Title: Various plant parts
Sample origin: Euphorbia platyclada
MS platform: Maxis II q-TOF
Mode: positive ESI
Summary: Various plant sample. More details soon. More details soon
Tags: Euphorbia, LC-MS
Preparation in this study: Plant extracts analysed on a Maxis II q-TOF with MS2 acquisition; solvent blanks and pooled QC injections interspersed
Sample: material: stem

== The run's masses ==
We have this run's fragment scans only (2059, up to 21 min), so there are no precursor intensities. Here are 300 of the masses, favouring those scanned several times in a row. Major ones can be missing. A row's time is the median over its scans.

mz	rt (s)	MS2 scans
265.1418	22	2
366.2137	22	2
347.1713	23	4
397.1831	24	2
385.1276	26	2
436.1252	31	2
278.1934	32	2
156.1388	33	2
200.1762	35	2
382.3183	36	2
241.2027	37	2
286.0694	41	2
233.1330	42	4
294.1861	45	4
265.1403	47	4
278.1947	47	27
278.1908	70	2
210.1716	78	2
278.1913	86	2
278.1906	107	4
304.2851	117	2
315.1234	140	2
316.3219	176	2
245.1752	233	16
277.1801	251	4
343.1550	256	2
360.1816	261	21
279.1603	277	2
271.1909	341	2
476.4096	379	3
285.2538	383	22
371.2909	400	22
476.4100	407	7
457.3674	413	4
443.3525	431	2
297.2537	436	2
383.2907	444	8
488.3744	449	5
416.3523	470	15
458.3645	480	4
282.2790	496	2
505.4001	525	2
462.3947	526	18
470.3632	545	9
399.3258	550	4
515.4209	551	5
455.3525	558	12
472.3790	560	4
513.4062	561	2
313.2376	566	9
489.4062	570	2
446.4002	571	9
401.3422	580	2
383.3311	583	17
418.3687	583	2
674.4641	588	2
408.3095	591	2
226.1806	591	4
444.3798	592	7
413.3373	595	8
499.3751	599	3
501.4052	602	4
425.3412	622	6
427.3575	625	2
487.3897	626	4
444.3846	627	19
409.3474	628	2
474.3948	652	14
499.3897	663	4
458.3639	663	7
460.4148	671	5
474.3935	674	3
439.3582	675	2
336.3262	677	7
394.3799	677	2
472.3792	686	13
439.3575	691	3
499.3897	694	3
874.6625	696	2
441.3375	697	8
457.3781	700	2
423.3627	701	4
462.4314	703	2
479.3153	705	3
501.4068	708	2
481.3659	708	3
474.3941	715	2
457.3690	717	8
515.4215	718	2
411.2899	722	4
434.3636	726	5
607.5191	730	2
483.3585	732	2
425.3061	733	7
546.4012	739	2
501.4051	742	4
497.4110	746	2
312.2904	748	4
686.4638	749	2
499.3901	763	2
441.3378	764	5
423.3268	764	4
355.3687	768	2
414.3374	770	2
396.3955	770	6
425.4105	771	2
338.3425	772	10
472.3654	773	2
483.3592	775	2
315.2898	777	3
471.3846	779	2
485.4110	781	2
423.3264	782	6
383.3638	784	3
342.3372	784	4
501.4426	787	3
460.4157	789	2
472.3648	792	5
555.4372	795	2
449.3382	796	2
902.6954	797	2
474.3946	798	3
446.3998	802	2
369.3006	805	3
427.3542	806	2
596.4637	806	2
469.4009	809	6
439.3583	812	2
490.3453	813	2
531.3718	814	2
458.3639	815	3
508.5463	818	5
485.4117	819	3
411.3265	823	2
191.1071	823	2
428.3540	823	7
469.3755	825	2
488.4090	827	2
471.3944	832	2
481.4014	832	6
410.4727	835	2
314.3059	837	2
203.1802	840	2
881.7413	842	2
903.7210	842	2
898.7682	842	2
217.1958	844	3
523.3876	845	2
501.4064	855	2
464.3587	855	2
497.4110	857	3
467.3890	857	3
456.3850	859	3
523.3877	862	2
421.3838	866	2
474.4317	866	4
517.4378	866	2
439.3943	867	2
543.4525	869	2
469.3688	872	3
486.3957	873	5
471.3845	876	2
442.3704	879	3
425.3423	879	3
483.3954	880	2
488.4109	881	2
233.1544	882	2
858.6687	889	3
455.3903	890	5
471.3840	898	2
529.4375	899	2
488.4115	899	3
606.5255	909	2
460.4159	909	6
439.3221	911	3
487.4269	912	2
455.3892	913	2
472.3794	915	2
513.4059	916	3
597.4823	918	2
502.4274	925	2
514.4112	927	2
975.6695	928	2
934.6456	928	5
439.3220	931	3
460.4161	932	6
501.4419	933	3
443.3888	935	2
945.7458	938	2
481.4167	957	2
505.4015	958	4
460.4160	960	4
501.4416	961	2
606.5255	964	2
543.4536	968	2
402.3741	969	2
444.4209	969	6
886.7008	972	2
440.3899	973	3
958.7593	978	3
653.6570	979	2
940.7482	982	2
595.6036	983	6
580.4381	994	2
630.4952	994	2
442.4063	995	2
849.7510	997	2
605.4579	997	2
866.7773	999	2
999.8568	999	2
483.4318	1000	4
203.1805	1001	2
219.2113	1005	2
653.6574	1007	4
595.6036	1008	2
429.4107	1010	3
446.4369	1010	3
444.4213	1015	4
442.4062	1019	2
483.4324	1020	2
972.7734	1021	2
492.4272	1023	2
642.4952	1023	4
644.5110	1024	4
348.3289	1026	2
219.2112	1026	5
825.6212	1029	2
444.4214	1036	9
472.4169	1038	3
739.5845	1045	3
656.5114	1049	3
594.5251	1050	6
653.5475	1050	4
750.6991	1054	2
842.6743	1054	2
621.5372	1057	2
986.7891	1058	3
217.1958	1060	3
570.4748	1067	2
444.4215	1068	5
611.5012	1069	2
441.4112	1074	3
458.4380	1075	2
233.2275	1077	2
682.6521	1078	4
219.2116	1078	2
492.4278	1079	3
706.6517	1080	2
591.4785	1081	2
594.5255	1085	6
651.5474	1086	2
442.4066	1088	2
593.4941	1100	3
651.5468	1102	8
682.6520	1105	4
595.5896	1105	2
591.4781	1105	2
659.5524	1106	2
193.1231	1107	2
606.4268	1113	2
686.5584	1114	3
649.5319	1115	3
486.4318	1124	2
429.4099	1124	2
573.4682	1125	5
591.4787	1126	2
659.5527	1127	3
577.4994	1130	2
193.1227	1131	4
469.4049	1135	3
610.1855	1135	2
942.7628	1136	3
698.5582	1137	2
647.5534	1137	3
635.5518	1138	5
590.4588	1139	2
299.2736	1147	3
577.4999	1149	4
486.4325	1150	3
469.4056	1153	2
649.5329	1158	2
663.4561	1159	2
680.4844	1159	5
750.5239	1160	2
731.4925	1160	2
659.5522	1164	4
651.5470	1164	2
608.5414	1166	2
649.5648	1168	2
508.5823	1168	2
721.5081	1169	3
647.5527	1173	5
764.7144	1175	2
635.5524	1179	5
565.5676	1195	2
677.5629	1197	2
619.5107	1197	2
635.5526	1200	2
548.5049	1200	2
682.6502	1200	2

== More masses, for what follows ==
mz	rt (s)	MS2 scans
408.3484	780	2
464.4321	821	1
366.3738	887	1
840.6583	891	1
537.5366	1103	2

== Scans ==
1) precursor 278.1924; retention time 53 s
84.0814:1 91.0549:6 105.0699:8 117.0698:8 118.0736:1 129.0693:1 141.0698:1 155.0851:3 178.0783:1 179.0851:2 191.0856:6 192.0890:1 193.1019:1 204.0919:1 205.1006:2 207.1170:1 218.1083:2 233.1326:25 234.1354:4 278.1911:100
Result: [M+H]+, C20H23N, CN(C)CCC=C1c2ccccc2CCc2ccccc21, Amitriptyline [level 2] No standard was run, so an isomer is possible.
Fragment ions: 84.0814 C5H10N+; 91.0549 C7H7+ benzyl/tropylium; 105.0699 C8H9+; 117.0698 C9H9+; 129.0693 C10H9+; 141.0698 C11H9+; 155.0851 C12H11+; 179.0851 C14H11+; 191.0856 C15H11+; 193.1019 C15H13+; 205.1006 C16H13+ (*C=C1c2ccccc2CCc2ccccc21); 207.1170 C16H15+ (*C=C1c2ccccc2CCc2ccccc21); 233.1326 C18H17+; 278.1911 C20H24N+ precursor

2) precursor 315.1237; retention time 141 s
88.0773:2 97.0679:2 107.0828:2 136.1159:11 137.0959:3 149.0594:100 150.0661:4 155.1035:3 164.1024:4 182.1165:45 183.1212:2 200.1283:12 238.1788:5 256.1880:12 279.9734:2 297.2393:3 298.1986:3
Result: Likely Diethylene glycol dibenzoate, O=C(OCCOCCOC(=O)c1ccccc1)c1ccccc1 (C18H18O5, [M+H]+). Confidence 0.81.
Chance of each structure for C18H18O5 [M+H]+: Diethylene glycol dibenzoate, O=C(OCCOCCOC(=O)c1ccccc1)c1ccccc1 (81%); other (19%)
Fragment ions: 149.0594 C9H9O2+ (*CCOC(=O)c1ccccc1)

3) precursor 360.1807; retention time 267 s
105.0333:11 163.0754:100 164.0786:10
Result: [M+NH4]+ of C20H22O5; best candidate, uncertain: Di(propylene glycol) dibenzoate, CC(COCC(C)OC(=O)c1ccccc1)OC(=O)c1ccccc1. Confidence 0.63. Likely class: Benzene and substituted derivatives.
Chance of each structure for C20H22O5 [M+NH4]+: Di(propylene glycol) dibenzoate, CC(COCC(C)OC(=O)c1ccccc1)OC(=O)c1ccccc1 (63%); 2-(2-benzoyloxypropoxy)propyl benzoate, CC(COC(=O)c1ccccc1)OCC(C)OC(=O)c1ccccc1 (14%); 2-(1-benzoyloxypropan-2-yloxy)propyl benzoate, CC(COC(=O)c1ccccc1)OC(C)COC(=O)c1ccccc1 (6%); 3-(3-benzoyloxypropoxy)propyl benzoate, O=C(OCCCOCCCOC(=O)c1ccccc1)c1ccccc1 (4%); other (13%)
Fragment ions: 105.0333 C7H5O+; 163.0754 C10H11O2+

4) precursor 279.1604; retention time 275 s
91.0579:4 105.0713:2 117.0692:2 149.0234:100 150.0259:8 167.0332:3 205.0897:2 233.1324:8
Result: Tentatively Dibutyl phthalate, CCCCOC(=O)c1ccccc1C(=O)OCCCC or a related isomer (C16H22O4, [M+H]+). Confidence 0.54. Likely class: Benzene and substituted derivatives.
Fragment ions: 149.0234 C8H5O3+

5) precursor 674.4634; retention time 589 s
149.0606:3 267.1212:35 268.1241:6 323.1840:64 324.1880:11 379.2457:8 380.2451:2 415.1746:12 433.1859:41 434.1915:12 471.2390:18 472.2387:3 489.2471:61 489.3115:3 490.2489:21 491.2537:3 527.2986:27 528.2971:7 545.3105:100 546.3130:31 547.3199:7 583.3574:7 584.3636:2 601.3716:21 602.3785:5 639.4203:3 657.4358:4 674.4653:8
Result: Tentatively CC(C)(C)c1cc(CCC(=O)OCC(CO)(CO)COC(=O)CCc2cc(C(C)(C)C)c(O)c(C(C)(C)C)c2)cc(C(C)(C)C)c1O or a related isomer (C39H60O8, [M+NH4]+). Confidence 0.52. Likely class: Benzene and substituted derivatives.
Chance of each structure for C39H60O8 [M+NH4]+: CC(C)(C)c1cc(CCC(=O)OCC(CO)(CO)COC(=O)CCc2cc(C(C)(C)C)c(O)c(C(C)(C)C)c2)cc(C(C)(C)C)c1O (43%); other (57%)
Fragment ions: 267.1212 C14H19O5+; 323.1840 C18H27O5+; 379.2457 C22H35O5+; 433.1859 C23H29O8+; 489.2471 C27H37O8+; 545.3105 C31H45O8+; 547.3199 C31H47O8+; 601.3716 C35H53O8+; 657.4358 C39H61O8+; 674.4653 C39H64NO8+ precursor

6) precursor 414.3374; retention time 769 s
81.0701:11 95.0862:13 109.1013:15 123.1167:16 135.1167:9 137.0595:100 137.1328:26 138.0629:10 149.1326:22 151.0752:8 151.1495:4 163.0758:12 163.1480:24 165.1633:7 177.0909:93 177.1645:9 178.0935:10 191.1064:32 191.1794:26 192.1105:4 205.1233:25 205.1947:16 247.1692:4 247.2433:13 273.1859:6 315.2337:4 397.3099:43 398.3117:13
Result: Tentatively delta-Tocotrienol, CC(C)=CCCC(C)=CCCC(C)=CCCC1(C)CCc2cc(O)cc(C)c2O1 or a related isomer (C27H40O2, [M+NH4]+). Confidence 0.69. Likely class: Prenol lipids.
Chance of each structure for C27H40O2 [M+NH4]+: delta-Tocotrienol, CC(C)=CCCC(C)=CCCC(C)=CCCC1(C)CCc2cc(O)cc(C)c2O1 (9%); CC(C)=CCCC(C)=CCCC(C)=CCCC1(C)CCc2cc(O)c(C)cc2O1 (5%); CC(C)=CCCC(C)=CCCC(C)=CCCC1(C)CCc2c(ccc(O)c2C)O1 (4%); CC(C)=CCCC(C)=CCCC(C)=CCCC1(C)CCc2c(C)ccc(O)c2O1 (3%); other (79%)
Fragment ions: 81.0701 C6H9+; 95.0862 C7H11+; 109.1013 C8H13+; 137.0595 C8H9O2+; 151.0752 C9H11O2+; 151.1495 C11H19+; 163.0758 C10H11O2+; 165.1633 C12H21+; 177.0909 C11H13O2+; 191.1064 C12H15O2+; 205.1233 C13H17O2+; 205.1947 C15H25+; 247.1692 C16H23O2+; 247.2433 C18H31+; 273.1859 C18H25O2+; 315.2337 C21H31O2+; 397.3099 C27H41O2+

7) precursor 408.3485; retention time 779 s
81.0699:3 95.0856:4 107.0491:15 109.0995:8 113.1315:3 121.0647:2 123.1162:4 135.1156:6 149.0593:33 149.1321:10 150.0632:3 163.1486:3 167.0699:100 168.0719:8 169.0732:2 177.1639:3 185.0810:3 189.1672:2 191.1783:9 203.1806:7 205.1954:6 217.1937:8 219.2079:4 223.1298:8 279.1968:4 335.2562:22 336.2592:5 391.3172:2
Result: Likely Octyl-3,5-di-tert-butyl-4-hydroxyhydrocinnamate, CCCCCCCCOC(=O)CCc1cc(C(C)(C)C)c(O)c(C(C)(C)C)c1 or a close isomer (C25H42O3, [M+NH4]+). Confidence 0.84. Likely class: Fatty Acyls.
Chance of each structure for C25H42O3 [M+NH4]+: Octyl-3,5-di-tert-butyl-4-hydroxyhydrocinnamate, CCCCCCCCOC(=O)CCc1cc(C(C)(C)C)c(O)c(C(C)(C)C)c1 (13%); other (87%)
Fragment ions: 107.0491 C7H7O+; 109.0995 C8H13+; 149.0593 C9H9O2+; 167.0699 C9H11O3+; 205.1954 C15H25+; 217.1937 C16H25+; 335.2562 C21H35O3+

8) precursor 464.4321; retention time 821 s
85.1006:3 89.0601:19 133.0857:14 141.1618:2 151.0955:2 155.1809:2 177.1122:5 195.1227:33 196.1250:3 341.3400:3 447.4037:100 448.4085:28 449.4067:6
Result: Tentatively 2-[2-[2-(2-octadecoxyethoxy)ethoxy]ethoxy]ethanol, CCCCCCCCCCCCCCCCCCOCCOCCOCCOCCO or a related isomer (C26H54O5, [M+NH4]+). Confidence 0.56. Likely class: Organooxygen compounds.
Fragment ions: 195.1227 C8H19O5+; 447.4037 C26H55O5+

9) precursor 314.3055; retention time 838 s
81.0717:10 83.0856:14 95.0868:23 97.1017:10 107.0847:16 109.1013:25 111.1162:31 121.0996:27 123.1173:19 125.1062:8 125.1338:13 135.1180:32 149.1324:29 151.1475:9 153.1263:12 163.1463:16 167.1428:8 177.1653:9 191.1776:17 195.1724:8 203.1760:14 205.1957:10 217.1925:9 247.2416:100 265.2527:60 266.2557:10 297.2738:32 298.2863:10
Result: A weak lead: FA 18:1 methyl ester, C19H36O2, [M+NH4]+. Confidence 0.69.
Fragment ions: 83.0856 C6H11+; 95.0868 C7H11+; 97.1017 C7H13+; 107.0847 C8H11+; 109.1013 C8H13+; 111.1162 C8H15+; 125.1338 C9H17+; 151.1475 C11H19+; 153.1263 C10H17O+; 167.1428 C11H19O+; 247.2416 C18H31+; 265.2527 C18H33O+

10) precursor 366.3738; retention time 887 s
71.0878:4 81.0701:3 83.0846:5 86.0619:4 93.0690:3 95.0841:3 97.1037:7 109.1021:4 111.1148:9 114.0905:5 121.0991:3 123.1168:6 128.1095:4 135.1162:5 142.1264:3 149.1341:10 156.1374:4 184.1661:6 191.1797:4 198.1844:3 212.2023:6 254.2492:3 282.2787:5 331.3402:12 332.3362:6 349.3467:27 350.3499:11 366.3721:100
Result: Likely the lipid FA 24:1 amide (C24H47NO, [M+H]+). Confidence 0.75.
Fragment ions: 81.0701 C6H9+; 83.0846 C6H11+; 93.0690 C7H9+; 95.0841 C7H11+; 109.1021 C8H13+; 111.1148 C8H15+; 114.0905 C6H12NO+; 156.1374 C9H18NO+; 198.1844 C12H24NO+; 212.2023 C13H26NO+; 254.2492 C16H32NO+; 282.2787 C18H36NO+; 349.3467 C24H45O+; 366.3721 C24H48NO+ precursor

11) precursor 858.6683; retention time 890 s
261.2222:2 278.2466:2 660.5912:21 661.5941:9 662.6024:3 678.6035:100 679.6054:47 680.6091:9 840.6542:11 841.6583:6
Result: Likely the lipid HexCer 42:2;O5 (C48H91NO11, [M+H]+). Confidence 0.88.
Fragment ions: 660.5912 C42H78NO4+; 678.6035 C42H80NO5+; 840.6542 C48H90NO10+

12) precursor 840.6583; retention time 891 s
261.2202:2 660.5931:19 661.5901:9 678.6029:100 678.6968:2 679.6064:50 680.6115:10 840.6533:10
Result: Appears at about the same time as scan 11, and the two masses fit one molecule, C48H91NO11, as [M+H]+ there and [M+H-H2O]+ here. Going by this scan only: Likely the lipid HexCer 42:3;O4 (C48H89NO10, [M+H]+). This scan alone may not settle the call. Confidence 0.74.
Fragment ions: 660.5931 C42H78NO4+; 678.6029 C42H80NO5+; 840.6533 C48H90NO10+ precursor

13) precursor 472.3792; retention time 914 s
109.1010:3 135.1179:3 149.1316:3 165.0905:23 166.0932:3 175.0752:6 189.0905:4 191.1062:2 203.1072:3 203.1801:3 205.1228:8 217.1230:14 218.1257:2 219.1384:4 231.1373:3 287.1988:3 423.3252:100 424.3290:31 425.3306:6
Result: Tentatively COCc1c(O)c(C)c(C)c2c1CCC(C)(CCC=C(C)CCC=C(C)CCC=C(C)C)O2 or a related isomer (C30H46O3, [M+NH4]+). Confidence 0.51.
Chance of each structure for C30H46O3 [M+NH4]+: COCc1c(O)c(C)c(C)c2c1CCC(C)(CCC=C(C)CCC=C(C)CCC=C(C)C)O2 (15%); other (85%)
Fragment ions: 165.0905 C10H13O2+; 175.0752 C11H11O2+; 189.0905 C12H13O2+; 205.1228 C13H17O2+; 217.1230 C14H17O2+; 423.3252 C29H43O2+

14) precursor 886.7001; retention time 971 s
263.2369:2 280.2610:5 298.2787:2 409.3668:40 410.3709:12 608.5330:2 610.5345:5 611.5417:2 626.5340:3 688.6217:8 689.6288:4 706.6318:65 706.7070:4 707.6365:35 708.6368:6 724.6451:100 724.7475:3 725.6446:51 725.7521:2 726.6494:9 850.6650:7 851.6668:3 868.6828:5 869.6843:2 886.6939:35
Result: A weak lead: HexCer 44:2;O5, C50H95NO11, [M+H]+. This scan alone may not settle the call. Confidence 0.68.
Fragment ions: 280.2610 C18H34NO+; 409.3668 C26H49O3+; 610.5345 C37H72NO5+; 688.6217 C44H82NO4+; 706.6318 C44H84NO5+; 707.6365 C48H83O3+; 724.6451 C44H86NO6+; 725.6446 C48H85O4+; 868.6828 C50H94NO10+; 886.6939 C50H96NO11+ precursor

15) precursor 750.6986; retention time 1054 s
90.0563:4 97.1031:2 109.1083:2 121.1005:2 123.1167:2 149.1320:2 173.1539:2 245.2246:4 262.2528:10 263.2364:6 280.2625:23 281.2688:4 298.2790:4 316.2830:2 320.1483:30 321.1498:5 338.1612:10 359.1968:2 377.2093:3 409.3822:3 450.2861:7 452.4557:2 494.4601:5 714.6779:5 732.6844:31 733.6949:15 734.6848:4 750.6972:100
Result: A weak lead: Cer 47:2;O4, C47H91NO5, [M+H]+. Confidence 0.57.
Fragment ions: 90.0563 C3H8NO2+; 173.1539 C10H21O2+; 245.2246 C18H29+; 262.2528 C18H32N+; 263.2364 C18H31O+; 280.2625 C18H34NO+; 316.2830 C18H38NO3+; 409.3822 C30H49+; 494.4601 C31H60NO3+; 714.6779 C47H88NO3+; 732.6844 C47H90NO4+; 750.6972 C47H92NO5+ precursor

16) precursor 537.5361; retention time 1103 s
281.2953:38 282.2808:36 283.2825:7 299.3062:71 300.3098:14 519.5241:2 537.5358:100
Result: Tentatively N-[2-(hexadecanoylamino)ethyl]hexadecanamide, CCCCCCCCCCCCCCCC(=O)NCCNC(=O)CCCCCCCCCCCCCCC or a related isomer (C34H68N2O2, [M+H]+). Confidence 0.66.
Fragment ions: 281.2953 C18H37N2+; 282.2808 C18H36NO+; 299.3062 C18H39N2O+; 537.5358 C34H69N2O2+ precursor

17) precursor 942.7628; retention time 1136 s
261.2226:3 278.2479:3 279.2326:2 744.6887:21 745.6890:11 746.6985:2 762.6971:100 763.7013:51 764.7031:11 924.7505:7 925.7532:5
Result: A weak lead: HexCer 48:2;O5, C54H103NO11, [M+H]+. Confidence 0.72.
Fragment ions: 744.6887 C48H90NO4+; 762.6971 C48H92NO5+; 763.7013 C52H91O3+; 924.7505 C54H102NO10+

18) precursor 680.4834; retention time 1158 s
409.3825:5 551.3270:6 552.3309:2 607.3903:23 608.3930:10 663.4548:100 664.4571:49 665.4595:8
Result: [M+NH4]+ of C42H63O4P; best candidate, uncertain: Tris(2,4-di-tert-butylphenyl)phosphate, CC(C)(C)c1ccc(OP(=O)(Oc2ccc(C(C)(C)C)cc2C(C)(C)C)Oc2ccc(C(C)(C)C)cc2C(C)(C)C)c(C(C)(C)C)c1. Confidence 0.67.
Chance of each structure for C42H63O4P [M+NH4]+: Tris(2,4-di-tert-butylphenyl)phosphate, CC(C)(C)c1ccc(OP(=O)(Oc2ccc(C(C)(C)C)cc2C(C)(C)C)Oc2ccc(C(C)(C)C)cc2C(C)(C)C)c(C(C)(C)C)c1 (67%); other (33%)
Fragment ions: 409.3825 C30H49+; 551.3270 C34H48O4P+; 607.3903 C38H56O4P+; 663.4548 C42H64O4P+

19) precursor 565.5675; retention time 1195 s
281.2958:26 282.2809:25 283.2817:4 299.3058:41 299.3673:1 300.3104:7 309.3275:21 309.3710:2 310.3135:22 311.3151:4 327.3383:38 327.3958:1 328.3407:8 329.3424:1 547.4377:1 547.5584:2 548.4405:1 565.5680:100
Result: Likely N-[2-(hexadecanoylamino)ethyl]octadecanamide, CCCCCCCCCCCCCCCCCC(=O)NCCNC(=O)CCCCCCCCCCCCCCC or a close isomer (C36H72N2O2, [M+H]+). Confidence 0.71.
Fragment ions: 281.2958 C18H37N2+; 282.2809 C18H36NO+; 299.3058 C18H39N2O+; 309.3275 C20H41N2+; 310.3135 C20H40NO+; 327.3383 C20H43N2O+; 547.5584 C36H71N2O+; 565.5680 C36H73N2O2+ precursor

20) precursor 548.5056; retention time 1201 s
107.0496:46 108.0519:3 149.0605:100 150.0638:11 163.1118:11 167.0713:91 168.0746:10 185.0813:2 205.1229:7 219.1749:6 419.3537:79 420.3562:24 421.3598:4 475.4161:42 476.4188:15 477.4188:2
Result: Likely Irganox 1076, CCCCCCCCCCCCCCCCCCOC(=O)CCc1cc(C(C)(C)C)c(O)c(C(C)(C)C)c1 or a close isomer (C35H62O3, [M+NH4]+). Confidence 0.72. Likely class: Fatty Acyls.
Fragment ions: 107.0496 C7H7O+; 149.0605 C9H9O2+; 163.1118 C11H15O+; 167.0713 C9H11O3+; 205.1229 C13H17O2+; 219.1749 C15H23O+; 419.3537 C27H47O3+; 475.4161 C31H55O3+

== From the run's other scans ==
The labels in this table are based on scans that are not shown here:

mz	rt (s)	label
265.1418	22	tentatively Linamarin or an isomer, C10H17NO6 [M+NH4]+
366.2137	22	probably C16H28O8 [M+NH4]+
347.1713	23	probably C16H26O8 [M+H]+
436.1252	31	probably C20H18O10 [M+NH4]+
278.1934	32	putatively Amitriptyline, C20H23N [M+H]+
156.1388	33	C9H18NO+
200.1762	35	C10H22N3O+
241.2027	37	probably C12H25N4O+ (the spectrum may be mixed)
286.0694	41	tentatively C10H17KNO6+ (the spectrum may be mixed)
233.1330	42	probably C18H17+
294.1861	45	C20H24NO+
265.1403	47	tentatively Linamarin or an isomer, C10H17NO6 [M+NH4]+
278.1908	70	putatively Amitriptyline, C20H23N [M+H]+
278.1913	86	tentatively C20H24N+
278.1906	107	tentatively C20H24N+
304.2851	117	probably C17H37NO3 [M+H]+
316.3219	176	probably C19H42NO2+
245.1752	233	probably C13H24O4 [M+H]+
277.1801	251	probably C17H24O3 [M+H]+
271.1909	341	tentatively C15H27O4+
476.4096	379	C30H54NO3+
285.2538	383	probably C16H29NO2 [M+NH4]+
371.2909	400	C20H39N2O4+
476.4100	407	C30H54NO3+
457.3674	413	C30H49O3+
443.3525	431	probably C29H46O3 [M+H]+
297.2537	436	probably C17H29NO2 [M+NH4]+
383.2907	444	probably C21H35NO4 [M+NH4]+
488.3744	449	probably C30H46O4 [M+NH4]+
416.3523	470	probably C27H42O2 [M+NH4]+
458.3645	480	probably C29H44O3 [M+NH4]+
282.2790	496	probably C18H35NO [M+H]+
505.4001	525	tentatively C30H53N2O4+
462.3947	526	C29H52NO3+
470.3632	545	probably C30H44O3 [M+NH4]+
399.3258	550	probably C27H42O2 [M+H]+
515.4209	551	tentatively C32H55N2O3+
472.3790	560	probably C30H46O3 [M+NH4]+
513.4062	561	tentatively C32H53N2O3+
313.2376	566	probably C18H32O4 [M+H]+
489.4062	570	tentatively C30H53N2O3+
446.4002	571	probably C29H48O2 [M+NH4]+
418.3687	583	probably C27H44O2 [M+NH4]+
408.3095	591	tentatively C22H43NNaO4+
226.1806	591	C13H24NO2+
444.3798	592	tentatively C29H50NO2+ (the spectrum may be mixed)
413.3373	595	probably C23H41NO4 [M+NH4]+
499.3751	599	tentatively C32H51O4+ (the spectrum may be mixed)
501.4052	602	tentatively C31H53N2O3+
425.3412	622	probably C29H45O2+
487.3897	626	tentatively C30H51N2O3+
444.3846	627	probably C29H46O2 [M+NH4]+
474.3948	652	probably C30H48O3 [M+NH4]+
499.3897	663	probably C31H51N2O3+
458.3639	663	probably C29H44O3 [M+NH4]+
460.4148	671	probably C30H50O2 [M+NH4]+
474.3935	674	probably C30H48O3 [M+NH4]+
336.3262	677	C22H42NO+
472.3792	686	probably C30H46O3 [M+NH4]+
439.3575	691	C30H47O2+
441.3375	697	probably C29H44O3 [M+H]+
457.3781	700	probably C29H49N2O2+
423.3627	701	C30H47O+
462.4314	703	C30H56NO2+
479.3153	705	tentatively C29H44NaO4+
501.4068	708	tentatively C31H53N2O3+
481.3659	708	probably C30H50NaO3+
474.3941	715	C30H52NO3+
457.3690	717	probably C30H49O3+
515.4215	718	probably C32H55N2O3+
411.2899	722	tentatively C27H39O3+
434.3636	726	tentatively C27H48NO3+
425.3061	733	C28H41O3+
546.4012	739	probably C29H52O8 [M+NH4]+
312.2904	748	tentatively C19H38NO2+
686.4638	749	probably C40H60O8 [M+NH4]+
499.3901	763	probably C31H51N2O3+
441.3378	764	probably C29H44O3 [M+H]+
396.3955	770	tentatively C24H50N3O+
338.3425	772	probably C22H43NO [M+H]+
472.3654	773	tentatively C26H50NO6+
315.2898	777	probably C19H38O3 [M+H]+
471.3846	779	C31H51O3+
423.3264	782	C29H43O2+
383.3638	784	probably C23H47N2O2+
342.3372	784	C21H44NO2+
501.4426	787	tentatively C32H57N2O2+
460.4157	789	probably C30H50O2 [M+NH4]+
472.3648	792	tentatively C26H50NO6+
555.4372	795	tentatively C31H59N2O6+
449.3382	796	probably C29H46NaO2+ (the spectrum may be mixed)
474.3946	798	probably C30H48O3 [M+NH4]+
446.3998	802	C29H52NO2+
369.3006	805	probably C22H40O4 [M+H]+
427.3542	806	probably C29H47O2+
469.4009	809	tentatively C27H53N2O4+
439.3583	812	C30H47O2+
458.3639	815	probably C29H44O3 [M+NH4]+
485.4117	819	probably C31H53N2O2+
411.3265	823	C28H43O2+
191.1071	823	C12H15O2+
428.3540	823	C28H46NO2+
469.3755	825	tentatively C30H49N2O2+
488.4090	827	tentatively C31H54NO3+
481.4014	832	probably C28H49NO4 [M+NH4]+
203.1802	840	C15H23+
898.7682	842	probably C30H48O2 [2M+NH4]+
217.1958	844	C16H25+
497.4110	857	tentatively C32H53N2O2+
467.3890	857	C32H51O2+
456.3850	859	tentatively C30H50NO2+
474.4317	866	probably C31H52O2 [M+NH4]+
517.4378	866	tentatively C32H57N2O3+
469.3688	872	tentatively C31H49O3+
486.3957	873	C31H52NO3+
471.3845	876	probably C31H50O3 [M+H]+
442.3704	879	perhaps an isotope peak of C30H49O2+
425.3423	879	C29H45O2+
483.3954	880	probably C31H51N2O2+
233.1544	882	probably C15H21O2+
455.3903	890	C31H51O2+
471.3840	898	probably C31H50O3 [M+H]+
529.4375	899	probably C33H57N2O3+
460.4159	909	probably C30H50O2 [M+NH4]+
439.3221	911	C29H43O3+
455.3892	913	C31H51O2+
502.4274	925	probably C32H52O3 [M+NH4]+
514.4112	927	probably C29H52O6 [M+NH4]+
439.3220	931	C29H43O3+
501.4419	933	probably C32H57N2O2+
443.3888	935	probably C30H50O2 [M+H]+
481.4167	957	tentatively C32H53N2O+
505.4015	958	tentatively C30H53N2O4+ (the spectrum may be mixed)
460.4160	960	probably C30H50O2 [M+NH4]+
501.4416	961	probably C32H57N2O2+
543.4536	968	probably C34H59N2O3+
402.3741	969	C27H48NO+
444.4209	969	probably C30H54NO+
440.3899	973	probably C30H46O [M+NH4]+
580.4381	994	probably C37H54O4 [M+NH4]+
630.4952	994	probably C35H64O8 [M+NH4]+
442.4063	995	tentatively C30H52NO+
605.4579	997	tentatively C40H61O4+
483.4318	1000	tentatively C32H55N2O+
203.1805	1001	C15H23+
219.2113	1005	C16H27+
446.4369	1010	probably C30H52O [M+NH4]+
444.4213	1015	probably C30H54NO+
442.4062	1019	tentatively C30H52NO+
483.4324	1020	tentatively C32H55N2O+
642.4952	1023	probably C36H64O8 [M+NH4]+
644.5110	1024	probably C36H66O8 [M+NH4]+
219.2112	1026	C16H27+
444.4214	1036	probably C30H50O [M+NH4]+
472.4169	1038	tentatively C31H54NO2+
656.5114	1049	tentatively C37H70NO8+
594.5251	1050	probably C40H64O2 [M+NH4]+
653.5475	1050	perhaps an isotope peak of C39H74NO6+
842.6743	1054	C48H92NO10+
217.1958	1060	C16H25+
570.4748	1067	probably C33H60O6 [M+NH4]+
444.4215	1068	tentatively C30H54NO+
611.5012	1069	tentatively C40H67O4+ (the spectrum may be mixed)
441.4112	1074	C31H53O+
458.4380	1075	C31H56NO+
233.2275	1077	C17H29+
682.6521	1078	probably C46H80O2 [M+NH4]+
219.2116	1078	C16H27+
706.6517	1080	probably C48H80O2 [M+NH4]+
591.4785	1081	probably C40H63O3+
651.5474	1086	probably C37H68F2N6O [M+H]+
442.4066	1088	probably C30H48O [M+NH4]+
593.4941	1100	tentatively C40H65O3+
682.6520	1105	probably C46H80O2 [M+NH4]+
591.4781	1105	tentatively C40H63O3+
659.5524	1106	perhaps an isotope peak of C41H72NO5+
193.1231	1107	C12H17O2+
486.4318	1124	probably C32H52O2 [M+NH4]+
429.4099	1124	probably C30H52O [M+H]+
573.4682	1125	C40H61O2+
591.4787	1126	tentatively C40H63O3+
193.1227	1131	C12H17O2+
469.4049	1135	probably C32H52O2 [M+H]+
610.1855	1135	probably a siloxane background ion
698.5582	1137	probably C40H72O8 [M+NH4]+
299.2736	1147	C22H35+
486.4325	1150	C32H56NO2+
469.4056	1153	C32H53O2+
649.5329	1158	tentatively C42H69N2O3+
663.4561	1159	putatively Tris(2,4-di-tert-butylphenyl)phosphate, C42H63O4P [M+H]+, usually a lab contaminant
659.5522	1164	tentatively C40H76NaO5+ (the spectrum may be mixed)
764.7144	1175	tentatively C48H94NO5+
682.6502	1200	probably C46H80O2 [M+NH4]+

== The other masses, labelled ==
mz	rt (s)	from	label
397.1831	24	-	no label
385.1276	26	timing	probably [M+K]+ of the molecule that gives 347.1713 (C16H26O8)
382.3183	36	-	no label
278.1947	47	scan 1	putatively Amitriptyline, C20H23N [M+H]+
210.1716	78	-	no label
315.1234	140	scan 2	likely Diethylene glycol dibenzoate, C18H18O5 [M+H]+, usually a lab contaminant
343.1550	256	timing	probably [M+H]+ of the molecule that gives 360.1816 (tentatively Di(propylene glycol) dibenzoate), usually a lab contaminant
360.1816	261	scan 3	tentatively Di(propylene glycol) dibenzoate, C20H22O5 [M+NH4]+, usually a lab contaminant
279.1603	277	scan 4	tentatively Dibutyl phthalate or an isomer, C16H22O4 [M+H]+, usually a lab contaminant
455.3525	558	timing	probably [M+H]+ of the molecule that gives 472.3790 (C30H46O3)
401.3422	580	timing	probably [M+H]+ of the molecule that gives 418.3687 (C27H44O2)
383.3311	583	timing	probably [M+H-H2O]+ of the molecule that gives 418.3687 (C27H44O2)
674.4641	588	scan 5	tentatively CC(C)(C)c1cc(CCC(=O)OCC(CO)(CO)COC(=O)CCc2cc(C(C)(C)C)c(O)c(C(C)(C)C)c2)cc(C(C)(C)C)c1O or an isomer, C39H60O8 [M+NH4]+, usually a lab contaminant
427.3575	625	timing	probably [M+H]+ of the molecule that gives 444.3846 (C29H46O2)
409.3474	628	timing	probably [M+H-H2O]+ of the molecule that gives 444.3846 (C29H46O2)
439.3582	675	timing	probably [M+H-H2O]+ of the molecule that gives 474.3935 (C30H48O3)
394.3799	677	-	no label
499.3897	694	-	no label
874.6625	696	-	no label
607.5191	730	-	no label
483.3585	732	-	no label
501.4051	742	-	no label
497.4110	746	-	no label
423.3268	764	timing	probably [M+H-H2O]+ of the molecule that gives 441.3378 (C29H44O3)
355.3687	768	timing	probably [M+NH4]+ of the molecule that gives 338.3425 (C22H43NO)
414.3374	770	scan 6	tentatively delta-Tocotrienol or an isomer, C27H40O2 [M+NH4]+
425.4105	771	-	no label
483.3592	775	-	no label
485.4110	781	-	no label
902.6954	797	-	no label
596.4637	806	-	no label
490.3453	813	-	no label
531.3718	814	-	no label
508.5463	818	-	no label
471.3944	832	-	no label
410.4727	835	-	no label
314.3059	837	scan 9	tentatively FA 18:1 methyl ester, C19H36O2 [M+NH4]+
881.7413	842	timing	probably [2M+H]+ of the molecule that gives 898.7682 (C30H48O2)
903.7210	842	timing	probably [2M+Na]+ of the molecule that gives 898.7682 (C30H48O2)
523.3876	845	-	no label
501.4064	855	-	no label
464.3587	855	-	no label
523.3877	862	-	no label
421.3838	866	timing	probably [M+H-2H2O]+ of the molecule that gives 474.4317 (C31H52O2)
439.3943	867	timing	probably [M+H-H2O]+ of the molecule that gives 474.4317 (C31H52O2)
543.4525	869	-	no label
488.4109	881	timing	probably [M+NH4]+ of the molecule that gives 471.3845 (C31H50O3)
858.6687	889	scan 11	likely HexCer 42:2;O5, C48H91NO11 [M+H]+
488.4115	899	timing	probably [M+NH4]+ of the molecule that gives 471.3840 (C31H50O3)
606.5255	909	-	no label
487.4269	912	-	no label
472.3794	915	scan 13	tentatively COCc1c(O)c(C)c(C)c2c1CCC(C)(CCC=C(C)CCC=C(C)CCC=C(C)C)O2 or an isomer, C30H46O3 [M+NH4]+
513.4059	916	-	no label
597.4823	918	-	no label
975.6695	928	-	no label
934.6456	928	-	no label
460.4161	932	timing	probably [M+NH4]+ of the molecule that gives 443.3888 (C30H50O2)
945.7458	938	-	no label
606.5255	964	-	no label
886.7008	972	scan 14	tentatively HexCer 44:2;O5, C50H95NO11 [M+H]+
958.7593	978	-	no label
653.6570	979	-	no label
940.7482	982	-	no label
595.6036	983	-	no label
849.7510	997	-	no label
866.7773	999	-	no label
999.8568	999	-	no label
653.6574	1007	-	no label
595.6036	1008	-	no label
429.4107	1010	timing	probably [M+H]+ of the molecule that gives 446.4369 (C30H52O)
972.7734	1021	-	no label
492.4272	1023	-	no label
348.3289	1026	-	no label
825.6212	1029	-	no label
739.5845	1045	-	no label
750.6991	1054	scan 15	tentatively Cer 47:2;O4, C47H91NO5 [M+H]+
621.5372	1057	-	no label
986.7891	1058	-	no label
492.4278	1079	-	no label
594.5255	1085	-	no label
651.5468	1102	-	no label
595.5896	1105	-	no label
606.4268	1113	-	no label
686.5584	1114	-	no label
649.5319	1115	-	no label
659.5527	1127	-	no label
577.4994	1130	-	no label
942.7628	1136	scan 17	tentatively HexCer 48:2;O5, C54H103NO11 [M+H]+
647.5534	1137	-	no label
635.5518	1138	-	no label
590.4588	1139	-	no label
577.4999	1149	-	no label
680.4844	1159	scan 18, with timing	probably [M+NH4]+ of the molecule that gives 663.4561 (putatively Tris(2,4-di-tert-butylphenyl)phosphate), usually a lab contaminant
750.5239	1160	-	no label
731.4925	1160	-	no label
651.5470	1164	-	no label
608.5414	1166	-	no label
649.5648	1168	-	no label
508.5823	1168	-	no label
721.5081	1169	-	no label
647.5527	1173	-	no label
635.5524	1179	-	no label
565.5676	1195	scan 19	likely N-[2-(hexadecanoylamino)ethyl]octadecanamide or an isomer, C36H72N2O2 [M+H]+, usually a lab contaminant
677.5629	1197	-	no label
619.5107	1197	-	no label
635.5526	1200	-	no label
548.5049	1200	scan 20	likely Irganox 1076 or an isomer, C35H62O3 [M+NH4]+, usually a lab contaminant
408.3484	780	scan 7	likely Octyl-3,5-di-tert-butyl-4-hydroxyhydrocinnamate or an isomer, C25H42O3 [M+NH4]+, usually a lab contaminant
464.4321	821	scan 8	tentatively 2-[2-[2-(2-octadecoxyethoxy)ethoxy]ethoxy]ethanol or an isomer, C26H54O5 [M+NH4]+, usually a lab contaminant
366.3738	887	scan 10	likely FA 24:1 amide, C24H47NO [M+H]+, usually a lab contaminant
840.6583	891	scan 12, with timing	likely HexCer 42:3;O4, C48H89NO10 [M+H]+, though it may just be [M+H-H2O]+ of the molecule that gives 858.6687 (likely HexCer 42:2;O5)
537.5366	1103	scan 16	tentatively N-[2-(hexadecanoylamino)ethyl]hexadecanamide or an isomer, C34H68N2O2 [M+H]+, usually a lab contaminant

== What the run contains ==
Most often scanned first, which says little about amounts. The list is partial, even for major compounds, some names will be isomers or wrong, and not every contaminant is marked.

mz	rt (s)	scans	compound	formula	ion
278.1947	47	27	putatively Amitriptyline	C20H23N	[M+H]+
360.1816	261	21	tentatively Di(propylene glycol) dibenzoate, usually a lab contaminant	C20H22O5	[M+NH4]+
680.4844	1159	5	putatively Tris(2,4-di-tert-butylphenyl)phosphate, usually a lab contaminant	C42H63O4P	probably [M+NH4]+
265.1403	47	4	tentatively Linamarin or an isomer	C10H17NO6	[M+NH4]+
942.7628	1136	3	tentatively HexCer 48:2;O5	C54H103NO11	[M+H]+
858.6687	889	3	likely HexCer 42:2;O5	C48H91NO11	[M+H]+
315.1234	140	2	likely Diethylene glycol dibenzoate, usually a lab contaminant	C18H18O5	[M+H]+
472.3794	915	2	tentatively COCc1c(O)c(C)c(C)c2c1CCC(C)(CCC=C(C)CCC=C(C)CCC=C(C)C)O2 or an isomer	C30H46O3	[M+NH4]+
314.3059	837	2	tentatively FA 18:1 methyl ester	C19H36O2	[M+NH4]+
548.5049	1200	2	likely Irganox 1076 or an isomer, usually a lab contaminant	C35H62O3	[M+NH4]+
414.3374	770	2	tentatively delta-Tocotrienol or an isomer	C27H40O2	[M+NH4]+
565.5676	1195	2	likely N-[2-(hexadecanoylamino)ethyl]octadecanamide or an isomer, usually a lab contaminant	C36H72N2O2	[M+H]+
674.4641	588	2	tentatively CC(C)(C)c1cc(CCC(=O)OCC(CO)(CO)COC(=O)CCc2cc(C(C)(C)C)c(O)c(C(C)(C)C)c2)cc(C(C)(C)C)c1O or an isomer, usually a lab contaminant	C39H60O8	[M+NH4]+
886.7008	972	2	tentatively HexCer 44:2;O5	C50H95NO11	[M+H]+
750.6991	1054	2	tentatively Cer 47:2;O4	C47H91NO5	[M+H]+
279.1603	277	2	tentatively Dibutyl phthalate or an isomer, usually a lab contaminant	C16H22O4	[M+H]+
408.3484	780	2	likely Octyl-3,5-di-tert-butyl-4-hydroxyhydrocinnamate or an isomer, usually a lab contaminant	C25H42O3	[M+NH4]+
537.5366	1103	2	tentatively N-[2-(hexadecanoylamino)ethyl]hexadecanamide or an isomer, usually a lab contaminant	C34H68N2O2	[M+H]+
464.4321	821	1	tentatively 2-[2-[2-(2-octadecoxyethoxy)ethoxy]ethoxy]ethanol or an isomer, usually a lab contaminant	C26H54O5	[M+NH4]+
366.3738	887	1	likely FA 24:1 amide, usually a lab contaminant	C24H47NO	[M+H]+